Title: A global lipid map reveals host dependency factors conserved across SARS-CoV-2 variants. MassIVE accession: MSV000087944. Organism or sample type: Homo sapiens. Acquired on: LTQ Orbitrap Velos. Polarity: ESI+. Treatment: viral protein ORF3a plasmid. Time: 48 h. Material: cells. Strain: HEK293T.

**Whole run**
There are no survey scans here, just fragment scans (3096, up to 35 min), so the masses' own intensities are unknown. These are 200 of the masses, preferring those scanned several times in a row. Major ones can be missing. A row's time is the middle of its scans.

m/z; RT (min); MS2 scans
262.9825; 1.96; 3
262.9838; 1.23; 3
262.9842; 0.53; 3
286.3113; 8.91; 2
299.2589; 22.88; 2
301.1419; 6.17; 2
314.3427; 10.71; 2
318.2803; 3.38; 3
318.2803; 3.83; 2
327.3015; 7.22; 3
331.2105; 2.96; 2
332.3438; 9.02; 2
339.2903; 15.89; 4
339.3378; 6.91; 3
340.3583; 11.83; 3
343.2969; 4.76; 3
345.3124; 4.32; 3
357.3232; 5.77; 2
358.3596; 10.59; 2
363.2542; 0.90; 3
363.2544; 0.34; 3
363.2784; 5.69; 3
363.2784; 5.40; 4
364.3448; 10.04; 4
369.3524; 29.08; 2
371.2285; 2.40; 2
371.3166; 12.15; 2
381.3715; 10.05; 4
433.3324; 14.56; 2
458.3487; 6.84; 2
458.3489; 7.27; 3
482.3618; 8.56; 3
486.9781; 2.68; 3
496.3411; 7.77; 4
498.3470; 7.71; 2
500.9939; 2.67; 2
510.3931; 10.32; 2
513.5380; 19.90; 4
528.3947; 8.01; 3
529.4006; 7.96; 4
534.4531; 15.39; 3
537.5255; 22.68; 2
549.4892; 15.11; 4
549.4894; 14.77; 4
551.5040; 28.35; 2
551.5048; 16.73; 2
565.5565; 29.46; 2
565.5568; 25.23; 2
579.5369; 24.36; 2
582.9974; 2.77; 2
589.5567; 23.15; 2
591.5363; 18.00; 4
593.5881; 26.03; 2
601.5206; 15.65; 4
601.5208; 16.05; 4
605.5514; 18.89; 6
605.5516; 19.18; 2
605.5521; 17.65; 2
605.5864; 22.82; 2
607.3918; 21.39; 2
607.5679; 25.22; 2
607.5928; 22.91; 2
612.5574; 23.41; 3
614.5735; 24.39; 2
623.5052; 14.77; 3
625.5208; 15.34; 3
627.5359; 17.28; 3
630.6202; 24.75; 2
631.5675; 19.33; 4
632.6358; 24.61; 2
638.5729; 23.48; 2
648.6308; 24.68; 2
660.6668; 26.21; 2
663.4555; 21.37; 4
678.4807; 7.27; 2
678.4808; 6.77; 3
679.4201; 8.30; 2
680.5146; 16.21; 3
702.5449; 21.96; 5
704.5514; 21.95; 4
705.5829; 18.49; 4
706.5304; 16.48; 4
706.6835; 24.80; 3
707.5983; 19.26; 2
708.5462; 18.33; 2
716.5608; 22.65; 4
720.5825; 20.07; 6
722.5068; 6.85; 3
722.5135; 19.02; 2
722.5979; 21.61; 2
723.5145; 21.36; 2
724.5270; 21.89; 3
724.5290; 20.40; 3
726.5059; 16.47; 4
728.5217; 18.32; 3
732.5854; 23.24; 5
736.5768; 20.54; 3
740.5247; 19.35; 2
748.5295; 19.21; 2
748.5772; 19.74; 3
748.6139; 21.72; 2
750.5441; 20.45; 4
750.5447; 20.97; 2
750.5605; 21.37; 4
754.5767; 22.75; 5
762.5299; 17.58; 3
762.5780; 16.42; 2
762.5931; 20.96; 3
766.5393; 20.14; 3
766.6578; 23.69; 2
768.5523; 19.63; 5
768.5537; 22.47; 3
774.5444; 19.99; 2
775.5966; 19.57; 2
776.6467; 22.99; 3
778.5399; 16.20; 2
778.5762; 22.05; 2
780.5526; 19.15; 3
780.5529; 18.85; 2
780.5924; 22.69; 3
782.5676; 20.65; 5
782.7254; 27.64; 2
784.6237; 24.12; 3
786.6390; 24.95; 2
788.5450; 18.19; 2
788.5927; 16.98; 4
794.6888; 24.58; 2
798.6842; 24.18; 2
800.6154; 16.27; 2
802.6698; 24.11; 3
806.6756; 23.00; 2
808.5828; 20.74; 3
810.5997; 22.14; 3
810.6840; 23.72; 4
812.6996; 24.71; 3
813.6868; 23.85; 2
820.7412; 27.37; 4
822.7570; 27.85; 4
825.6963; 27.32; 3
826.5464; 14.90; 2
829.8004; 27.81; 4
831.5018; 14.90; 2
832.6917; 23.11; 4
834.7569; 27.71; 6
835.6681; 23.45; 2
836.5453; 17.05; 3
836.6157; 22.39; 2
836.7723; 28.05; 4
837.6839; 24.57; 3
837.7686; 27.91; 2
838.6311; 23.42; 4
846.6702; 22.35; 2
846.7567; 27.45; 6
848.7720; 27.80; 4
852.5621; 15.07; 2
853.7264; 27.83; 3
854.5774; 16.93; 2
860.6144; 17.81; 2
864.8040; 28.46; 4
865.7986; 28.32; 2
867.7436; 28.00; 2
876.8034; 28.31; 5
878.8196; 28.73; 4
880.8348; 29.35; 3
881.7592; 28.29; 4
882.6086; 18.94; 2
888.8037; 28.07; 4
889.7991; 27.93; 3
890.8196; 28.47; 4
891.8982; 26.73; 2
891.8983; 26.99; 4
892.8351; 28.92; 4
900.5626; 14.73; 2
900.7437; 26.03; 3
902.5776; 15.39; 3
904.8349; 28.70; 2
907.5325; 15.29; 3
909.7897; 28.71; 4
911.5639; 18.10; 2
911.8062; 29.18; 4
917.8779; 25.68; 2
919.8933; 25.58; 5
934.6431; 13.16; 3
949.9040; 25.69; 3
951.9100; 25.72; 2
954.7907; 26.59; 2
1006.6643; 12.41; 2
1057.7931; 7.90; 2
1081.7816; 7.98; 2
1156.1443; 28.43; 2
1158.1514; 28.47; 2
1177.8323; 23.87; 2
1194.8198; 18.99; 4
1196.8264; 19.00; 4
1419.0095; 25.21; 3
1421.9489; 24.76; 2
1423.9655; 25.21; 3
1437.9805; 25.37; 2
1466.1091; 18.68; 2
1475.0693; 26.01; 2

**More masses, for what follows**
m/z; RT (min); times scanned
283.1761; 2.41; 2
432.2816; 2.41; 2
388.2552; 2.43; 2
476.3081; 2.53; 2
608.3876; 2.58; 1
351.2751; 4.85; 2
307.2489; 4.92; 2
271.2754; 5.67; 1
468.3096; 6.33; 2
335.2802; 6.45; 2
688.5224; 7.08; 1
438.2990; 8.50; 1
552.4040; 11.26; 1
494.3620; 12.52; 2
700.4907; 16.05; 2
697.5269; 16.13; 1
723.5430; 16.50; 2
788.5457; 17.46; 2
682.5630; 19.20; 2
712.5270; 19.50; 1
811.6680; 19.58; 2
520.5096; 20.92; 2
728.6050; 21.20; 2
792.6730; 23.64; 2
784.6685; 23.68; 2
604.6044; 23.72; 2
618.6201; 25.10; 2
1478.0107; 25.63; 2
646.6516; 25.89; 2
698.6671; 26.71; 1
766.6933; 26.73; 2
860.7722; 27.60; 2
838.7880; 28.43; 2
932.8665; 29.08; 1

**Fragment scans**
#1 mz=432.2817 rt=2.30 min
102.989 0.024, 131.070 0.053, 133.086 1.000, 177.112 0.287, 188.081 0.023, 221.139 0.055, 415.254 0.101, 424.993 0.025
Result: [M+NH4]+ of C18H38O10: Nonaethylene glycol, OCCOCCOCCOCCOCCOCCOCCOCCOCCO. Estimated probability 0.92.
Peak assignments:
- 415.254: C18H39O10+ loss of NH3
- 221.139: C10H21O5+
- 177.112: C8H17O4+
- 133.086: C6H13O3+
- 131.070: C6H11O3+
Possible structures for C18H38O10 [M+NH4]+ (probability):
- Nonaethylene glycol, OCCOCCOCCOCCOCCOCCOCCOCCOCCO (92%)
- none of these (8%)

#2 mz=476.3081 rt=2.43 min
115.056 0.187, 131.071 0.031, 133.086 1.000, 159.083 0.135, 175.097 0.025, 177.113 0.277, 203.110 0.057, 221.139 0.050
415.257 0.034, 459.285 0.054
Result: [M+NH4]+ of C20H42O11: decaethylene glycol, OCCOCCOCCOCCOCCOCCOCCOCCOCCOCCO. Estimated probability 0.91. Class: Organooxygen compounds.
Peak assignments:
- 221.139: C10H21O5+
- 177.113: C8H17O4+
- 133.086: C6H13O3+
Possible structures for C20H42O11 [M+NH4]+ (probability):
- decaethylene glycol, OCCOCCOCCOCCOCCOCCOCCOCCOCCOCCO (91%)
- none of these (9%)

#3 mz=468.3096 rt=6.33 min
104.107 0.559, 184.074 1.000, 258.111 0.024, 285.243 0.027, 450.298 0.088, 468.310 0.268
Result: Level 3: LPC 14:0 | C22H46NO7P | [M+H]+.
Peak assignments:
- 468.310: precursor
- 450.298: C22H45NO6P+ loss of H2O
- 184.074: C5H15NO4P+
- 104.107: C5H14NO+

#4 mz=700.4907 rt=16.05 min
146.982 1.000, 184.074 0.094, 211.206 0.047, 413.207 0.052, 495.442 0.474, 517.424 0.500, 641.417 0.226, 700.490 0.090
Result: Level 3: C36H72NO8P | [M+Na]+ | PC 28:0 or isomer. Sum composition; the individual chains are not resolved.
Peak assignments:
- 700.490: precursor
- 517.424: C31H58NaO4+ loss of C5H14NO4P
- 495.442: C31H59O4+
- 413.207: C19H35NaO6P+
- 211.206: C14H27O+
- 146.982: C2H5NaO4P+

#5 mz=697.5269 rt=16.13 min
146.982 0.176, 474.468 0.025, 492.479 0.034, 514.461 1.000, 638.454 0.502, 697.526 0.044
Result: Lipid SM 32:1;O2 (C37H75N2O6P, [M+Na]+); chains and positions are not fixed. Estimated probability 0.97.
Peak assignments:
- 697.526: precursor
- 638.454: C34H66NNaO6P+ loss of C3H9N
- 514.461: C32H61NNaO2+ loss of C5H14NO4P
- 146.982: C2H5NaO4P+

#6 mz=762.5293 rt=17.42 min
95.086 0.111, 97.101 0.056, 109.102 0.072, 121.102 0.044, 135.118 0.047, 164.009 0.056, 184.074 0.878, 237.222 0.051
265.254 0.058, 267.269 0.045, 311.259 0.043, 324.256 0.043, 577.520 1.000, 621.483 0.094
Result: Lipid: PS 34:1 (C40H76NO10P, [M+H]+).
Peak assignments:
- 577.520: C37H69O4+ loss of C3H8NO6P
- 311.259: C19H35O3+
- 267.269: C18H35O+
- 237.222: C16H29O+
- 135.118: C10H15+
- 121.102: C9H13+
- 109.102: C8H13+
- 97.101: C7H13+
- 95.086: C7H11+

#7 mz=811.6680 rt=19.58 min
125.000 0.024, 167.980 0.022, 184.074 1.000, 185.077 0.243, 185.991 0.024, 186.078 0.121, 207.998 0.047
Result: [M+H]+ of SM 42:3;O2, C47H91N2O6P (rule-based lipid annotation).
Peak assignments:
- 184.074: C5H15NO4P+

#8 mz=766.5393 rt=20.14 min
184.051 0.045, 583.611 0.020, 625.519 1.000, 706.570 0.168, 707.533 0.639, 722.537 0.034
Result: phosphatidylethanolamine; PE 38:5; C43H76NO8P; [M+H]+.

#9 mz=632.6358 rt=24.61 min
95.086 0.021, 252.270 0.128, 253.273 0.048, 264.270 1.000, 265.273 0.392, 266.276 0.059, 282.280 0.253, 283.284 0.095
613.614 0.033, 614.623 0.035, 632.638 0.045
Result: Cer 18:1;O2/24:0, C42H83NO3, [M+H-H2O]+; ceramide by its class-specific fragments.
Peak assignments:
- 632.638: precursor
- 282.280: C18H36NO+
- 264.270: C18H34N+
- 252.270: C17H34N+

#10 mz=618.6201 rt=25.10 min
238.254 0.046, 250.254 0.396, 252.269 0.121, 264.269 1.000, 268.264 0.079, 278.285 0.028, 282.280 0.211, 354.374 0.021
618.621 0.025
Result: Fragments are those of a ceramide. Mass fits Cer 41:1;O2, C41H81NO3, as [M+H-H2O]+.
Peak assignments:
- 618.621: precursor
- 282.280: C18H36NO+
- 268.264: C17H34NO+
- 264.269: C18H34N+
- 252.269: C17H34N+
- 250.254: C17H32N+
- 238.254: C16H32N+

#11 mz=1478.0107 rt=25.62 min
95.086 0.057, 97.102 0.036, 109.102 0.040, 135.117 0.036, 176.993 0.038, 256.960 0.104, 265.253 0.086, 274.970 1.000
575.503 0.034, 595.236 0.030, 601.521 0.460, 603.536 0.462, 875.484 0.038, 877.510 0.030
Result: Tentatively the lipid CL 72:5 (C81H148O17P2, [M+Na]+). Estimated probability 0.58.
Peak assignments:
- 274.970: C3H10NaO9P2+
- 265.253: C18H33O+
- 256.960: C3H8NaO8P2+
- 109.102: C8H13+
- 95.086: C7H11+

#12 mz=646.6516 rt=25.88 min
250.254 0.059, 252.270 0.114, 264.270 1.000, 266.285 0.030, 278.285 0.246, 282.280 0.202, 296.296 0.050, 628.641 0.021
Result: The fragments point to ceramide: Cer 18:1;O2/25:0, C43H85NO3, [M+H-H2O]+.
Peak assignments:
- 296.296: C19H38NO+
- 282.280: C18H36NO+
- 278.285: C19H36N+
- 264.270: C18H34N+
- 252.270: C17H34N+
- 250.254: C17H32N+

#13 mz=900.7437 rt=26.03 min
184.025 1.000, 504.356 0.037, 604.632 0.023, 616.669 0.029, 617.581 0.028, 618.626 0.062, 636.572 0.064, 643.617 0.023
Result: Likely the lipid PC 44:1 (C52H102NO8P, [M+H]+). A better scan would help confirm this. Estimated probability 0.89.
Peak assignments:
- 636.572: C36H79NO5P+
- 184.025: C7H6NO5+

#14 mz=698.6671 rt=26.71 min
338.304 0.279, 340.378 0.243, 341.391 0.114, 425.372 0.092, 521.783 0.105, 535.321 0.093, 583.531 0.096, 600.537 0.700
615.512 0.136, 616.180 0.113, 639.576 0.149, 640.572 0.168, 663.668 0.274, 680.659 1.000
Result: Likely the lipid Cer 43:0;O4 (C43H87NO5, [M+H]+).

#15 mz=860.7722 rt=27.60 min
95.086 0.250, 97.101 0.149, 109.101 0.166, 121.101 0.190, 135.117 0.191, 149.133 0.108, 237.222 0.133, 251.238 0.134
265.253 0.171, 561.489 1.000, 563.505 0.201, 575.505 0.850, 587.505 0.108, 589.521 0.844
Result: Lipid: TG 51:3 (C54H98O6, [M+NH4]+).
Peak assignments:
- 589.521: C38H69O4+
- 587.505: C38H67O4+
- 575.505: C37H67O4+
- 563.505: C36H67O4+
- 561.489: C36H65O4+
- 265.253: C18H33O+
- 251.238: C17H31O+
- 237.222: C16H29O+
- 149.133: C11H17+
- 135.117: C10H15+
- 121.101: C9H13+
- 109.101: C8H13+
- 97.101: C7H13+
- 95.086: C7H11+

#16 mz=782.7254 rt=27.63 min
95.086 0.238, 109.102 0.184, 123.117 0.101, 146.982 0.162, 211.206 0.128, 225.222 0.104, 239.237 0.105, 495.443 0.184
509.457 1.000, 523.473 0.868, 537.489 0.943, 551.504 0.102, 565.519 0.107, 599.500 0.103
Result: Level 3: TG 45:0 | C48H92O6 | [M+NH4]+.
Peak assignments:
- 565.519: C36H69O4+
- 551.504: C35H67O4+
- 537.489: C34H65O4+
- 523.473: C33H63O4+
- 509.457: C32H61O4+
- 495.443: C31H59O4+
- 239.237: C16H31O+
- 225.222: C15H29O+
- 211.206: C14H27O+
- 123.117: C9H15+
- 109.102: C8H13+
- 95.086: C7H11+

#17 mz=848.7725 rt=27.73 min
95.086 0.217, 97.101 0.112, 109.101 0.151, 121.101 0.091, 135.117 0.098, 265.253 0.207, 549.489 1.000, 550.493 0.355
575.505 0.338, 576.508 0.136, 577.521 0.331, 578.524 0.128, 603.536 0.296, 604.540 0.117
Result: [M+NH4]+ of TG 50:2, C53H98O6 (rule-based lipid annotation).
Peak assignments:
- 603.536: C39H71O4+
- 577.521: C37H69O4+
- 575.505: C37H67O4+
- 549.489: C35H65O4+
- 265.253: C18H33O+
- 135.117: C10H15+
- 121.101: C9H13+
- 109.101: C8H13+
- 97.101: C7H13+
- 95.086: C7H11+

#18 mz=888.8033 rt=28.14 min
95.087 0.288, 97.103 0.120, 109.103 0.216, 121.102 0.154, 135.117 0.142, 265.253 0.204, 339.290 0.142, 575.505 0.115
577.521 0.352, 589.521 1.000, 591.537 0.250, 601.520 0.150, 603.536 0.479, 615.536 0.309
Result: [M+NH4]+ of TG 53:3, C56H102O6 (rule-based lipid annotation).
Peak assignments:
- 615.536: C40H71O4+
- 603.536: C39H71O4+
- 601.520: C39H69O4+
- 591.537: C38H71O4+
- 589.521: C38H69O4+
- 577.521: C37H69O4+
- 575.505: C37H67O4+
- 339.290: C21H39O3+
- 265.253: C18H33O+
- 135.117: C10H15+
- 121.102: C9H13+

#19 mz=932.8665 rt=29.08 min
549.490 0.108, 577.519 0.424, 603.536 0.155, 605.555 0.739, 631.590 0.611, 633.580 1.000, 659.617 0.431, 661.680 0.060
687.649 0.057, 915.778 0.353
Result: Level 3: TG 56:2 | C59H110O6 | [M+NH4]+.
Peak assignments:
- 631.590: C38H79O6+
- 603.536: C39H71O4+
- 549.490: C35H65O4+

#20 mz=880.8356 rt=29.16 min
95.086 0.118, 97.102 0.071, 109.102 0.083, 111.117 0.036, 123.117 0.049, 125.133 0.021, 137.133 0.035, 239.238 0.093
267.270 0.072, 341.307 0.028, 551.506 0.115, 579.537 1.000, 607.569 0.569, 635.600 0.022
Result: [M+NH4]+ of TG 52:0, C55H106O6 (rule-based lipid annotation). Sum composition; the individual chains are not resolved.
Peak assignments:
- 607.569: C39H75O4+
- 579.537: C37H71O4+
- 551.506: C35H67O4+
- 267.270: C18H35O+
- 239.238: C16H31O+
- 123.117: C9H15+
- 109.102: C8H13+
- 97.102: C7H13+
- 95.086: C7H11+

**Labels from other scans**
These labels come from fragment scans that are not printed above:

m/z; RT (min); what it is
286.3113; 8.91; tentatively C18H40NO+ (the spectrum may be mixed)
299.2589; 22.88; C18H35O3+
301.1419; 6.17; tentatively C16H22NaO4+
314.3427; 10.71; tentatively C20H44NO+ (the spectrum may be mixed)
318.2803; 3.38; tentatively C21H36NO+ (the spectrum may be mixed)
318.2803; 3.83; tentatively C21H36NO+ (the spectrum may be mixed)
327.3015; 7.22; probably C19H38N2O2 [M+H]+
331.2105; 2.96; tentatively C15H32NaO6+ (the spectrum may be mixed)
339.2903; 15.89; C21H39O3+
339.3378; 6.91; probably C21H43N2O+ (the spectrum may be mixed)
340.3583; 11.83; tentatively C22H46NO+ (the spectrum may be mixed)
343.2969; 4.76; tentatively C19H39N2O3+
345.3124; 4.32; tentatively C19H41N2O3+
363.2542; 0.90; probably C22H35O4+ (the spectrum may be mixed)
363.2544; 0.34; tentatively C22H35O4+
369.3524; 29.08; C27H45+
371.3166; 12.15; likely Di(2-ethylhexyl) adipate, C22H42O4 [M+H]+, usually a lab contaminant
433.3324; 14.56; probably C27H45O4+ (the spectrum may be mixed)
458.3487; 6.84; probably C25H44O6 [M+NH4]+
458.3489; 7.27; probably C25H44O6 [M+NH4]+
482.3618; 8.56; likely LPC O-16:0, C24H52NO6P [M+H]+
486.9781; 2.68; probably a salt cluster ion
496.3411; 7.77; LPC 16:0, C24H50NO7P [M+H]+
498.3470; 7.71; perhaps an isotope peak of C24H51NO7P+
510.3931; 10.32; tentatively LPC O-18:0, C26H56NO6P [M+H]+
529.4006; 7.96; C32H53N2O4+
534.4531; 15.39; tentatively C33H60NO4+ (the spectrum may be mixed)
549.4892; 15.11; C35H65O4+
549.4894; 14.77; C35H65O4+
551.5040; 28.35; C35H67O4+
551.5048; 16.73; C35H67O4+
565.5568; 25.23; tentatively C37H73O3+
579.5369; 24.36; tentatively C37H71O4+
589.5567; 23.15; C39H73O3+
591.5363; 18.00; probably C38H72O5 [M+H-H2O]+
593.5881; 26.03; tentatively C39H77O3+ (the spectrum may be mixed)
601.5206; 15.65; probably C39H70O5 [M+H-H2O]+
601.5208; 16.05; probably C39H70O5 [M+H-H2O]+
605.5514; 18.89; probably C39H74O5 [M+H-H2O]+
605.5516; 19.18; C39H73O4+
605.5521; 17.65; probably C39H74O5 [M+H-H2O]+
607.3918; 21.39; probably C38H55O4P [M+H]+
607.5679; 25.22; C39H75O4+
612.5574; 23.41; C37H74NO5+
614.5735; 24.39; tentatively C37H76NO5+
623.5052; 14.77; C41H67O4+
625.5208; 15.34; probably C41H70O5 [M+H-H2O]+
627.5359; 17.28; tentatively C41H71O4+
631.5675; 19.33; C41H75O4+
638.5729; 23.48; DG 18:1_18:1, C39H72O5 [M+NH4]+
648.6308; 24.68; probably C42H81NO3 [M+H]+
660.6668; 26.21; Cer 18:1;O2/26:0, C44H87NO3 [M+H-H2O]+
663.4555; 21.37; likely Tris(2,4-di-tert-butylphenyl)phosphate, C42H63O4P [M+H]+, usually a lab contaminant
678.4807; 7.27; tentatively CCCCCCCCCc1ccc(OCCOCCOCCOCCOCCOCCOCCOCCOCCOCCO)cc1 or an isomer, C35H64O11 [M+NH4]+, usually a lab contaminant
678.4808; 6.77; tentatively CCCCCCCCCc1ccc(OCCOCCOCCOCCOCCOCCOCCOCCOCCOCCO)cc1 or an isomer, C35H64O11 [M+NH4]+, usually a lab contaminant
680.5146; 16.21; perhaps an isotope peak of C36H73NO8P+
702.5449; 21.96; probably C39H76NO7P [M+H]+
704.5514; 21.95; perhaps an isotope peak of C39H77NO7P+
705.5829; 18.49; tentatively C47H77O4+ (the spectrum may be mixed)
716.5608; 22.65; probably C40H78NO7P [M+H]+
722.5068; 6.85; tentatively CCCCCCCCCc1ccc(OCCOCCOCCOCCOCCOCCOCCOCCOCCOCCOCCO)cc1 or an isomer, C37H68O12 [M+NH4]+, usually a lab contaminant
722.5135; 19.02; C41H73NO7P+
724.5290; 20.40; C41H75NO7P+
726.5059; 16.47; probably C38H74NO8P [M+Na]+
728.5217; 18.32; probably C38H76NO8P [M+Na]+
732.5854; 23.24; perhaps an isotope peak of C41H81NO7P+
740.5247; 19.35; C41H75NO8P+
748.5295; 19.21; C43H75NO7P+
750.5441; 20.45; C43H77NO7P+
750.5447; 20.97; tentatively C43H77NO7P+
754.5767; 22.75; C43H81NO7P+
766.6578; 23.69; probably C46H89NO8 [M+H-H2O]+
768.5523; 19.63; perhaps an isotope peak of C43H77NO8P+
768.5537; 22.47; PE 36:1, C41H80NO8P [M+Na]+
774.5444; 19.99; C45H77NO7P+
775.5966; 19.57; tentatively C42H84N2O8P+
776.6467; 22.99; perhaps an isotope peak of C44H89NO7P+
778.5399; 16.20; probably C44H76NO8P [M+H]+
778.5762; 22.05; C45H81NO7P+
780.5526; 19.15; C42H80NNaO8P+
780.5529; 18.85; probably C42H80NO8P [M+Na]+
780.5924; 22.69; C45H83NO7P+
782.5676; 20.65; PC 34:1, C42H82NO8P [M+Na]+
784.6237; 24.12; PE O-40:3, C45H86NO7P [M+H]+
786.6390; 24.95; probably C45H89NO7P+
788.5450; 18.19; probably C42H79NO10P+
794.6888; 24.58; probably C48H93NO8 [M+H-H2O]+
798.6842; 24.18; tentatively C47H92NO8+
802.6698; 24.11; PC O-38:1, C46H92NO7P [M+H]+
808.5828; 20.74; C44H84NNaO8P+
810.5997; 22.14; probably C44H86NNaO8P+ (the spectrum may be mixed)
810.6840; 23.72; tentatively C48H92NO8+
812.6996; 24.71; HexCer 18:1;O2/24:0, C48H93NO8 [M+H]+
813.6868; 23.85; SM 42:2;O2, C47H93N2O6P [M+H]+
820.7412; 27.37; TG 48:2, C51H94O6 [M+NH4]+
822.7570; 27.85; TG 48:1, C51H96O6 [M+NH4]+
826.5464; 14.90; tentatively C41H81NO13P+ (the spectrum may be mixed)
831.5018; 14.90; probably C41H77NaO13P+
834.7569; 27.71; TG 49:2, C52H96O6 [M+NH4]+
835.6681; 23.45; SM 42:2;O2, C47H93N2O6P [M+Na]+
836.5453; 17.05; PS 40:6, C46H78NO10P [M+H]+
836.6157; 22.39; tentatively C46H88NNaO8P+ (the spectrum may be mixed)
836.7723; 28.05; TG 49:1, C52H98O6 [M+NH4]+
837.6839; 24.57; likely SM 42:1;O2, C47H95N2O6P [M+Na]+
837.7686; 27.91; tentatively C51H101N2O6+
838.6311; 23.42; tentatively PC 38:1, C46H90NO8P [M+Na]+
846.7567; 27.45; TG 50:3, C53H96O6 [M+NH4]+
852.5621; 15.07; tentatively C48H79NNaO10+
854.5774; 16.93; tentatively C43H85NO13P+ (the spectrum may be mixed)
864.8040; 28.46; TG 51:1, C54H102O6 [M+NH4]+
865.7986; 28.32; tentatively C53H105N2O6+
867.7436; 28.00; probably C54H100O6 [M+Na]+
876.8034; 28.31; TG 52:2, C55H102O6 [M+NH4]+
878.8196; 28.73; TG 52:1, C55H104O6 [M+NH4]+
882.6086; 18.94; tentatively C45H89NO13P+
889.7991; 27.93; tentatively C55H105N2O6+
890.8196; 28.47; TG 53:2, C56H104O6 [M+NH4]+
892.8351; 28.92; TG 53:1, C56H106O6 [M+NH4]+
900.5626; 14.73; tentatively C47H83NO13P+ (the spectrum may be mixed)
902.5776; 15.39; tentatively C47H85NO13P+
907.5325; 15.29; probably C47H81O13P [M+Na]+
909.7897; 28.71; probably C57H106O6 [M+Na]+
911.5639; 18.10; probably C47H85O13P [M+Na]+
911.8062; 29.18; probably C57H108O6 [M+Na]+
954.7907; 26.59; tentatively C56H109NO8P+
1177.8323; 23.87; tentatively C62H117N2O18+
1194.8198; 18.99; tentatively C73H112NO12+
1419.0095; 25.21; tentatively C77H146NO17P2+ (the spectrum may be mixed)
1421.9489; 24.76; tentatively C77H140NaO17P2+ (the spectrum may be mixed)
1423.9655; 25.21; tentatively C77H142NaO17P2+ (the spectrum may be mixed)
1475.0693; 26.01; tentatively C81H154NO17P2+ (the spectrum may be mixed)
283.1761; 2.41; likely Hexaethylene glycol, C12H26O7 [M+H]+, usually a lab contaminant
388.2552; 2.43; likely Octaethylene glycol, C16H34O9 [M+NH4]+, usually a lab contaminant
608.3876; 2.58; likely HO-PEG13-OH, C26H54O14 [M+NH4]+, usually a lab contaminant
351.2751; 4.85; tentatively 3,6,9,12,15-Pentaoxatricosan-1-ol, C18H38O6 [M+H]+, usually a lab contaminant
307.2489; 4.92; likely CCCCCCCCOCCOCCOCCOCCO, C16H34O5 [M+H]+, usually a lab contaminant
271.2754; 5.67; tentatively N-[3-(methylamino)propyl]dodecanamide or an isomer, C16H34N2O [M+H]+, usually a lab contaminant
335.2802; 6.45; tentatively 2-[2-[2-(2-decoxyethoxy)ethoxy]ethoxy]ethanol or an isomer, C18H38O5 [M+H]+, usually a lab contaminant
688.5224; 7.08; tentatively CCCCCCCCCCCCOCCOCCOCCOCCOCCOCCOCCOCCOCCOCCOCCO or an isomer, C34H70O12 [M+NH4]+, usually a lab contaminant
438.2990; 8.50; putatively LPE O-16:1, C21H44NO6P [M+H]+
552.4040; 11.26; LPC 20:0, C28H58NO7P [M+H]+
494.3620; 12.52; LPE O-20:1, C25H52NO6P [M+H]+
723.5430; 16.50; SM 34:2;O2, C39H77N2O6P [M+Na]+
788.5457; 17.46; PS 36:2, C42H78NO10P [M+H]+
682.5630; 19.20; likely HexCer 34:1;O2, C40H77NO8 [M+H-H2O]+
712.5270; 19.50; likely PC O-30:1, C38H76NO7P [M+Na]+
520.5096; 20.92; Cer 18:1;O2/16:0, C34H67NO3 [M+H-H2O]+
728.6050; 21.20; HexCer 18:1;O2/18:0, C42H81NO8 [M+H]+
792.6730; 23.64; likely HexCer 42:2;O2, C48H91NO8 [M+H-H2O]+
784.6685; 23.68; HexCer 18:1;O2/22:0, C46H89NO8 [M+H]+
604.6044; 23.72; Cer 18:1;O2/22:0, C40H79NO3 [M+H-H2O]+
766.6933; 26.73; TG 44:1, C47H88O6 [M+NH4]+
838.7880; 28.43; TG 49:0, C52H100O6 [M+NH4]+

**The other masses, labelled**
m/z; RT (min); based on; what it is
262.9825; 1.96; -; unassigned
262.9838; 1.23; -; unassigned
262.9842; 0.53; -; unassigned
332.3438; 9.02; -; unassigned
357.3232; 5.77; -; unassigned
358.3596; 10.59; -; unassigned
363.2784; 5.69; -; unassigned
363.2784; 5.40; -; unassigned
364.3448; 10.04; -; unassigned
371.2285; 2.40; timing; probably [M+H]+ of the molecule that gives 388.2552 (likely Octaethylene glycol), usually a lab contaminant
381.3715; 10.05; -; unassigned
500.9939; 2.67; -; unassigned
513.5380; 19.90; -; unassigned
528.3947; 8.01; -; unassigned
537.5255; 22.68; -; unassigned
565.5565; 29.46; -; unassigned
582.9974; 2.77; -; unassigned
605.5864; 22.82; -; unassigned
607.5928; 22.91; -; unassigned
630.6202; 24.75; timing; probably [M+H-H2O]+ of the molecule that gives 648.6308 (C42H81NO3)
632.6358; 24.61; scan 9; Cer 18:1;O2/24:0, C42H83NO3 [M+H-H2O]+
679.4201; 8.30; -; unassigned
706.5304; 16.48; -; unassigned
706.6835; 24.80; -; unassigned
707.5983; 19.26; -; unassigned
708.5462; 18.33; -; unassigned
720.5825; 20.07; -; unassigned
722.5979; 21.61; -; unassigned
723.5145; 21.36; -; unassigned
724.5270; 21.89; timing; probably [M+Na]+ of the molecule that gives 702.5449 (C39H76NO7P)
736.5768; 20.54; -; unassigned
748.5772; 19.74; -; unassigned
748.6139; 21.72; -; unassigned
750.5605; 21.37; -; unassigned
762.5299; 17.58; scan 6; PS 34:1, C40H76NO10P [M+H]+
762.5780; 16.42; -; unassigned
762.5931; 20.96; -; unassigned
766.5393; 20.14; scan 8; PE 38:5, C43H76NO8P [M+H]+
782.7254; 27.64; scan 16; TG 45:0, C48H92O6 [M+NH4]+
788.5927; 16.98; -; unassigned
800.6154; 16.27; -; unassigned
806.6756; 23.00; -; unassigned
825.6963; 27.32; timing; probably [M+Na]+ of the molecule that gives 820.7412 (TG 48:2)
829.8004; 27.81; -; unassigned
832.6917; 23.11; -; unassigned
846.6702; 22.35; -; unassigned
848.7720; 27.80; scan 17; TG 50:2, C53H98O6 [M+NH4]+
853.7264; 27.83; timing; probably [M+Na]+ of the molecule that gives 848.7720 (TG 50:2)
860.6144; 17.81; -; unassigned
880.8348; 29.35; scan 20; TG 52:0, C55H106O6 [M+NH4]+
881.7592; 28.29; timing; probably [M+Na]+ of the molecule that gives 876.8034 (TG 52:2)
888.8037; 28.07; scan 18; TG 53:3, C56H102O6 [M+NH4]+
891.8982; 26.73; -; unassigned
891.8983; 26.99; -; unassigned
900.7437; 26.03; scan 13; likely PC 44:1, C52H102NO8P [M+H]+
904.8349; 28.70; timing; probably [M+NH4]+ of the molecule that gives 909.7897 (C57H106O6)
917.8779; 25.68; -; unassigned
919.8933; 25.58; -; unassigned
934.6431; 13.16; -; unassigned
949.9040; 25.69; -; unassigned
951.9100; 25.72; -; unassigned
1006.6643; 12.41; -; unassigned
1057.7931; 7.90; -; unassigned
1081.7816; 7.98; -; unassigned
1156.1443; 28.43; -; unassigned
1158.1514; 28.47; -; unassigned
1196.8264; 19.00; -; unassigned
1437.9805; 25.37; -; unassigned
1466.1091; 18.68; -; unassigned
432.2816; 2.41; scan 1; Nonaethylene glycol, C18H38O10 [M+NH4]+, usually a lab contaminant
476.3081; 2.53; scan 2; decaethylene glycol, C20H42O11 [M+NH4]+, usually a lab contaminant
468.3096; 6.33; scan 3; LPC 14:0, C22H46NO7P [M+H]+
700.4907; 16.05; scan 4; tentatively PC 28:0 or an isomer, C36H72NO8P [M+Na]+
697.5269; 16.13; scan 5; SM 32:1;O2, C37H75N2O6P [M+Na]+
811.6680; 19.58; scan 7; SM 42:3;O2, C47H91N2O6P [M+H]+
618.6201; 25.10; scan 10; Cer 41:1;O2, C41H81NO3 [M+H-H2O]+
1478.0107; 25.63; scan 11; tentatively CL 72:5, C81H148O17P2 [M+Na]+
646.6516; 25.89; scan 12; Cer 18:1;O2/25:0, C43H85NO3 [M+H-H2O]+
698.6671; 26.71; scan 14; likely Cer 43:0;O4, C43H87NO5 [M+H]+
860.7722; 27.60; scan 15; TG 51:3, C54H98O6 [M+NH4]+
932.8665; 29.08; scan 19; TG 56:2, C59H110O6 [M+NH4]+

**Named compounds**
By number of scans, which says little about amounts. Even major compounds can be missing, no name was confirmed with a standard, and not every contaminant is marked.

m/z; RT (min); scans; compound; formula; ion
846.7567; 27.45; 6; TG 50:3; C53H96O6; [M+NH4]+
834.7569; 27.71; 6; TG 49:2; C52H96O6; [M+NH4]+
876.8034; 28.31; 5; TG 52:2; C55H102O6; [M+NH4]+
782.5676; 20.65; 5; PC 34:1; C42H82NO8P; [M+Na]+
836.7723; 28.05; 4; TG 49:1; C52H98O6; [M+NH4]+
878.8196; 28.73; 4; TG 52:1; C55H104O6; [M+NH4]+
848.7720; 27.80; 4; TG 50:2; C53H98O6; [M+NH4]+
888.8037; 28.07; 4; TG 53:3; C56H102O6; [M+NH4]+
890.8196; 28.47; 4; TG 53:2; C56H104O6; [M+NH4]+
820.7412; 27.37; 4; TG 48:2; C51H94O6; [M+NH4]+
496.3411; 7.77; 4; LPC 16:0; C24H50NO7P; [M+H]+
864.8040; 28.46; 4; TG 51:1; C54H102O6; [M+NH4]+
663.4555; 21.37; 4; likely Tris(2,4-di-tert-butylphenyl)phosphate, usually a lab contaminant; C42H63O4P; [M+H]+
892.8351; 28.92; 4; TG 53:1; C56H106O6; [M+NH4]+
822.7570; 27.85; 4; TG 48:1; C51H96O6; [M+NH4]+
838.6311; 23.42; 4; tentatively PC 38:1; C46H90NO8P; [M+Na]+
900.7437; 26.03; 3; likely PC 44:1; C52H102NO8P; [M+H]+
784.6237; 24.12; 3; PE O-40:3; C45H86NO7P; [M+H]+
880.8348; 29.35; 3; TG 52:0; C55H106O6; [M+NH4]+
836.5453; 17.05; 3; PS 40:6; C46H78NO10P; [M+H]+
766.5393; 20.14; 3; PE 38:5; C43H76NO8P; [M+H]+
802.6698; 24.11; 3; PC O-38:1; C46H92NO7P; [M+H]+
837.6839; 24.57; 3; likely SM 42:1;O2; C47H95N2O6P; [M+Na]+
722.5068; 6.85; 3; tentatively CCCCCCCCCc1ccc(OCCOCCOCCOCCOCCOCCOCCOCCOCCOCCOCCO)cc1 or an isomer, usually a lab contaminant; C37H68O12; [M+NH4]+
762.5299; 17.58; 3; PS 34:1; C40H76NO10P; [M+H]+
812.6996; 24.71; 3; HexCer 18:1;O2/24:0; C48H93NO8; [M+H]+
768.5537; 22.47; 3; PE 36:1; C41H80NO8P; [M+Na]+
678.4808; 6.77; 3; tentatively CCCCCCCCCc1ccc(OCCOCCOCCOCCOCCOCCOCCOCCOCCOCCO)cc1 or an isomer, usually a lab contaminant; C35H64O11; [M+NH4]+
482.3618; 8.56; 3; likely LPC O-16:0; C24H52NO6P; [M+H]+
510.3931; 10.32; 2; tentatively LPC O-18:0; C26H56NO6P; [M+H]+
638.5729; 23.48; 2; DG 18:1_18:1; C39H72O5; [M+NH4]+
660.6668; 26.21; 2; Cer 18:1;O2/26:0; C44H87NO3; [M+H-H2O]+
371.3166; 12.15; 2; likely Di(2-ethylhexyl) adipate, usually a lab contaminant; C22H42O4; [M+H]+
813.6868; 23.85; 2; SM 42:2;O2; C47H93N2O6P; [M+H]+
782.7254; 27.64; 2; TG 45:0; C48H92O6; [M+NH4]+
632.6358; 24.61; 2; Cer 18:1;O2/24:0; C42H83NO3; [M+H-H2O]+
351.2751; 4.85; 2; tentatively 3,6,9,12,15-Pentaoxatricosan-1-ol, usually a lab contaminant; C18H38O6; [M+H]+
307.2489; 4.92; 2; likely CCCCCCCCOCCOCCOCCOCCO, usually a lab contaminant; C16H34O5; [M+H]+
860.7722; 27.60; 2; TG 51:3; C54H98O6; [M+NH4]+
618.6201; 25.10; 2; Cer 41:1;O2; C41H81NO3; [M+H-H2O]+
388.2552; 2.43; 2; likely Octaethylene glycol, usually a lab contaminant; C16H34O9; [M+NH4]+
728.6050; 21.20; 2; HexCer 18:1;O2/18:0; C42H81NO8; [M+H]+
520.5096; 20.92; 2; Cer 18:1;O2/16:0; C34H67NO3; [M+H-H2O]+
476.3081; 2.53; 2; decaethylene glycol, usually a lab contaminant; C20H42O11; [M+NH4]+
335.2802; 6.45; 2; tentatively 2-[2-[2-(2-decoxyethoxy)ethoxy]ethoxy]ethanol or an isomer, usually a lab contaminant; C18H38O5; [M+H]+
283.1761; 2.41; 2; likely Hexaethylene glycol, usually a lab contaminant; C12H26O7; [M+H]+
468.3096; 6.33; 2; LPC 14:0; C22H46NO7P; [M+H]+
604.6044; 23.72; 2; Cer 18:1;O2/22:0; C40H79NO3; [M+H-H2O]+
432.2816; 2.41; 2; Nonaethylene glycol, usually a lab contaminant; C18H38O10; [M+NH4]+
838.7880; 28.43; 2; TG 49:0; C52H100O6; [M+NH4]+
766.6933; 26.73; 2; TG 44:1; C47H88O6; [M+NH4]+
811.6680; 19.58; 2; SM 42:3;O2; C47H91N2O6P; [M+H]+
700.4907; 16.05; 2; tentatively PC 28:0 or an isomer; C36H72NO8P; [M+Na]+
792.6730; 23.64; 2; likely HexCer 42:2;O2; C48H91NO8; [M+H-H2O]+
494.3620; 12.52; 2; LPE O-20:1; C25H52NO6P; [M+H]+
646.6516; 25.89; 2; Cer 18:1;O2/25:0; C43H85NO3; [M+H-H2O]+
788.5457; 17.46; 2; PS 36:2; C42H78NO10P; [M+H]+
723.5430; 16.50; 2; SM 34:2;O2; C39H77N2O6P; [M+Na]+
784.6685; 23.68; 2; HexCer 18:1;O2/22:0; C46H89NO8; [M+H]+
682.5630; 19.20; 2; likely HexCer 34:1;O2; C40H77NO8; [M+H-H2O]+
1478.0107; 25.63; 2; tentatively CL 72:5; C81H148O17P2; [M+Na]+
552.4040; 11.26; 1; LPC 20:0; C28H58NO7P; [M+H]+
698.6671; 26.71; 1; likely Cer 43:0;O4; C43H87NO5; [M+H]+
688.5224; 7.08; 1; tentatively CCCCCCCCCCCCOCCOCCOCCOCCOCCOCCOCCOCCOCCOCCOCCO or an isomer, usually a lab contaminant; C34H70O12; [M+NH4]+
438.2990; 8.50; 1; putatively LPE O-16:1; C21H44NO6P; [M+H]+
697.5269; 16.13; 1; SM 32:1;O2; C37H75N2O6P; [M+Na]+
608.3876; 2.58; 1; likely HO-PEG13-OH, usually a lab contaminant; C26H54O14; [M+NH4]+
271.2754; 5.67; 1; tentatively N-[3-(methylamino)propyl]dodecanamide or an isomer, usually a lab contaminant; C16H34N2O; [M+H]+
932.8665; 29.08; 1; TG 56:2; C59H110O6; [M+NH4]+
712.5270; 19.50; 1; likely PC O-30:1; C38H76NO7P; [M+Na]+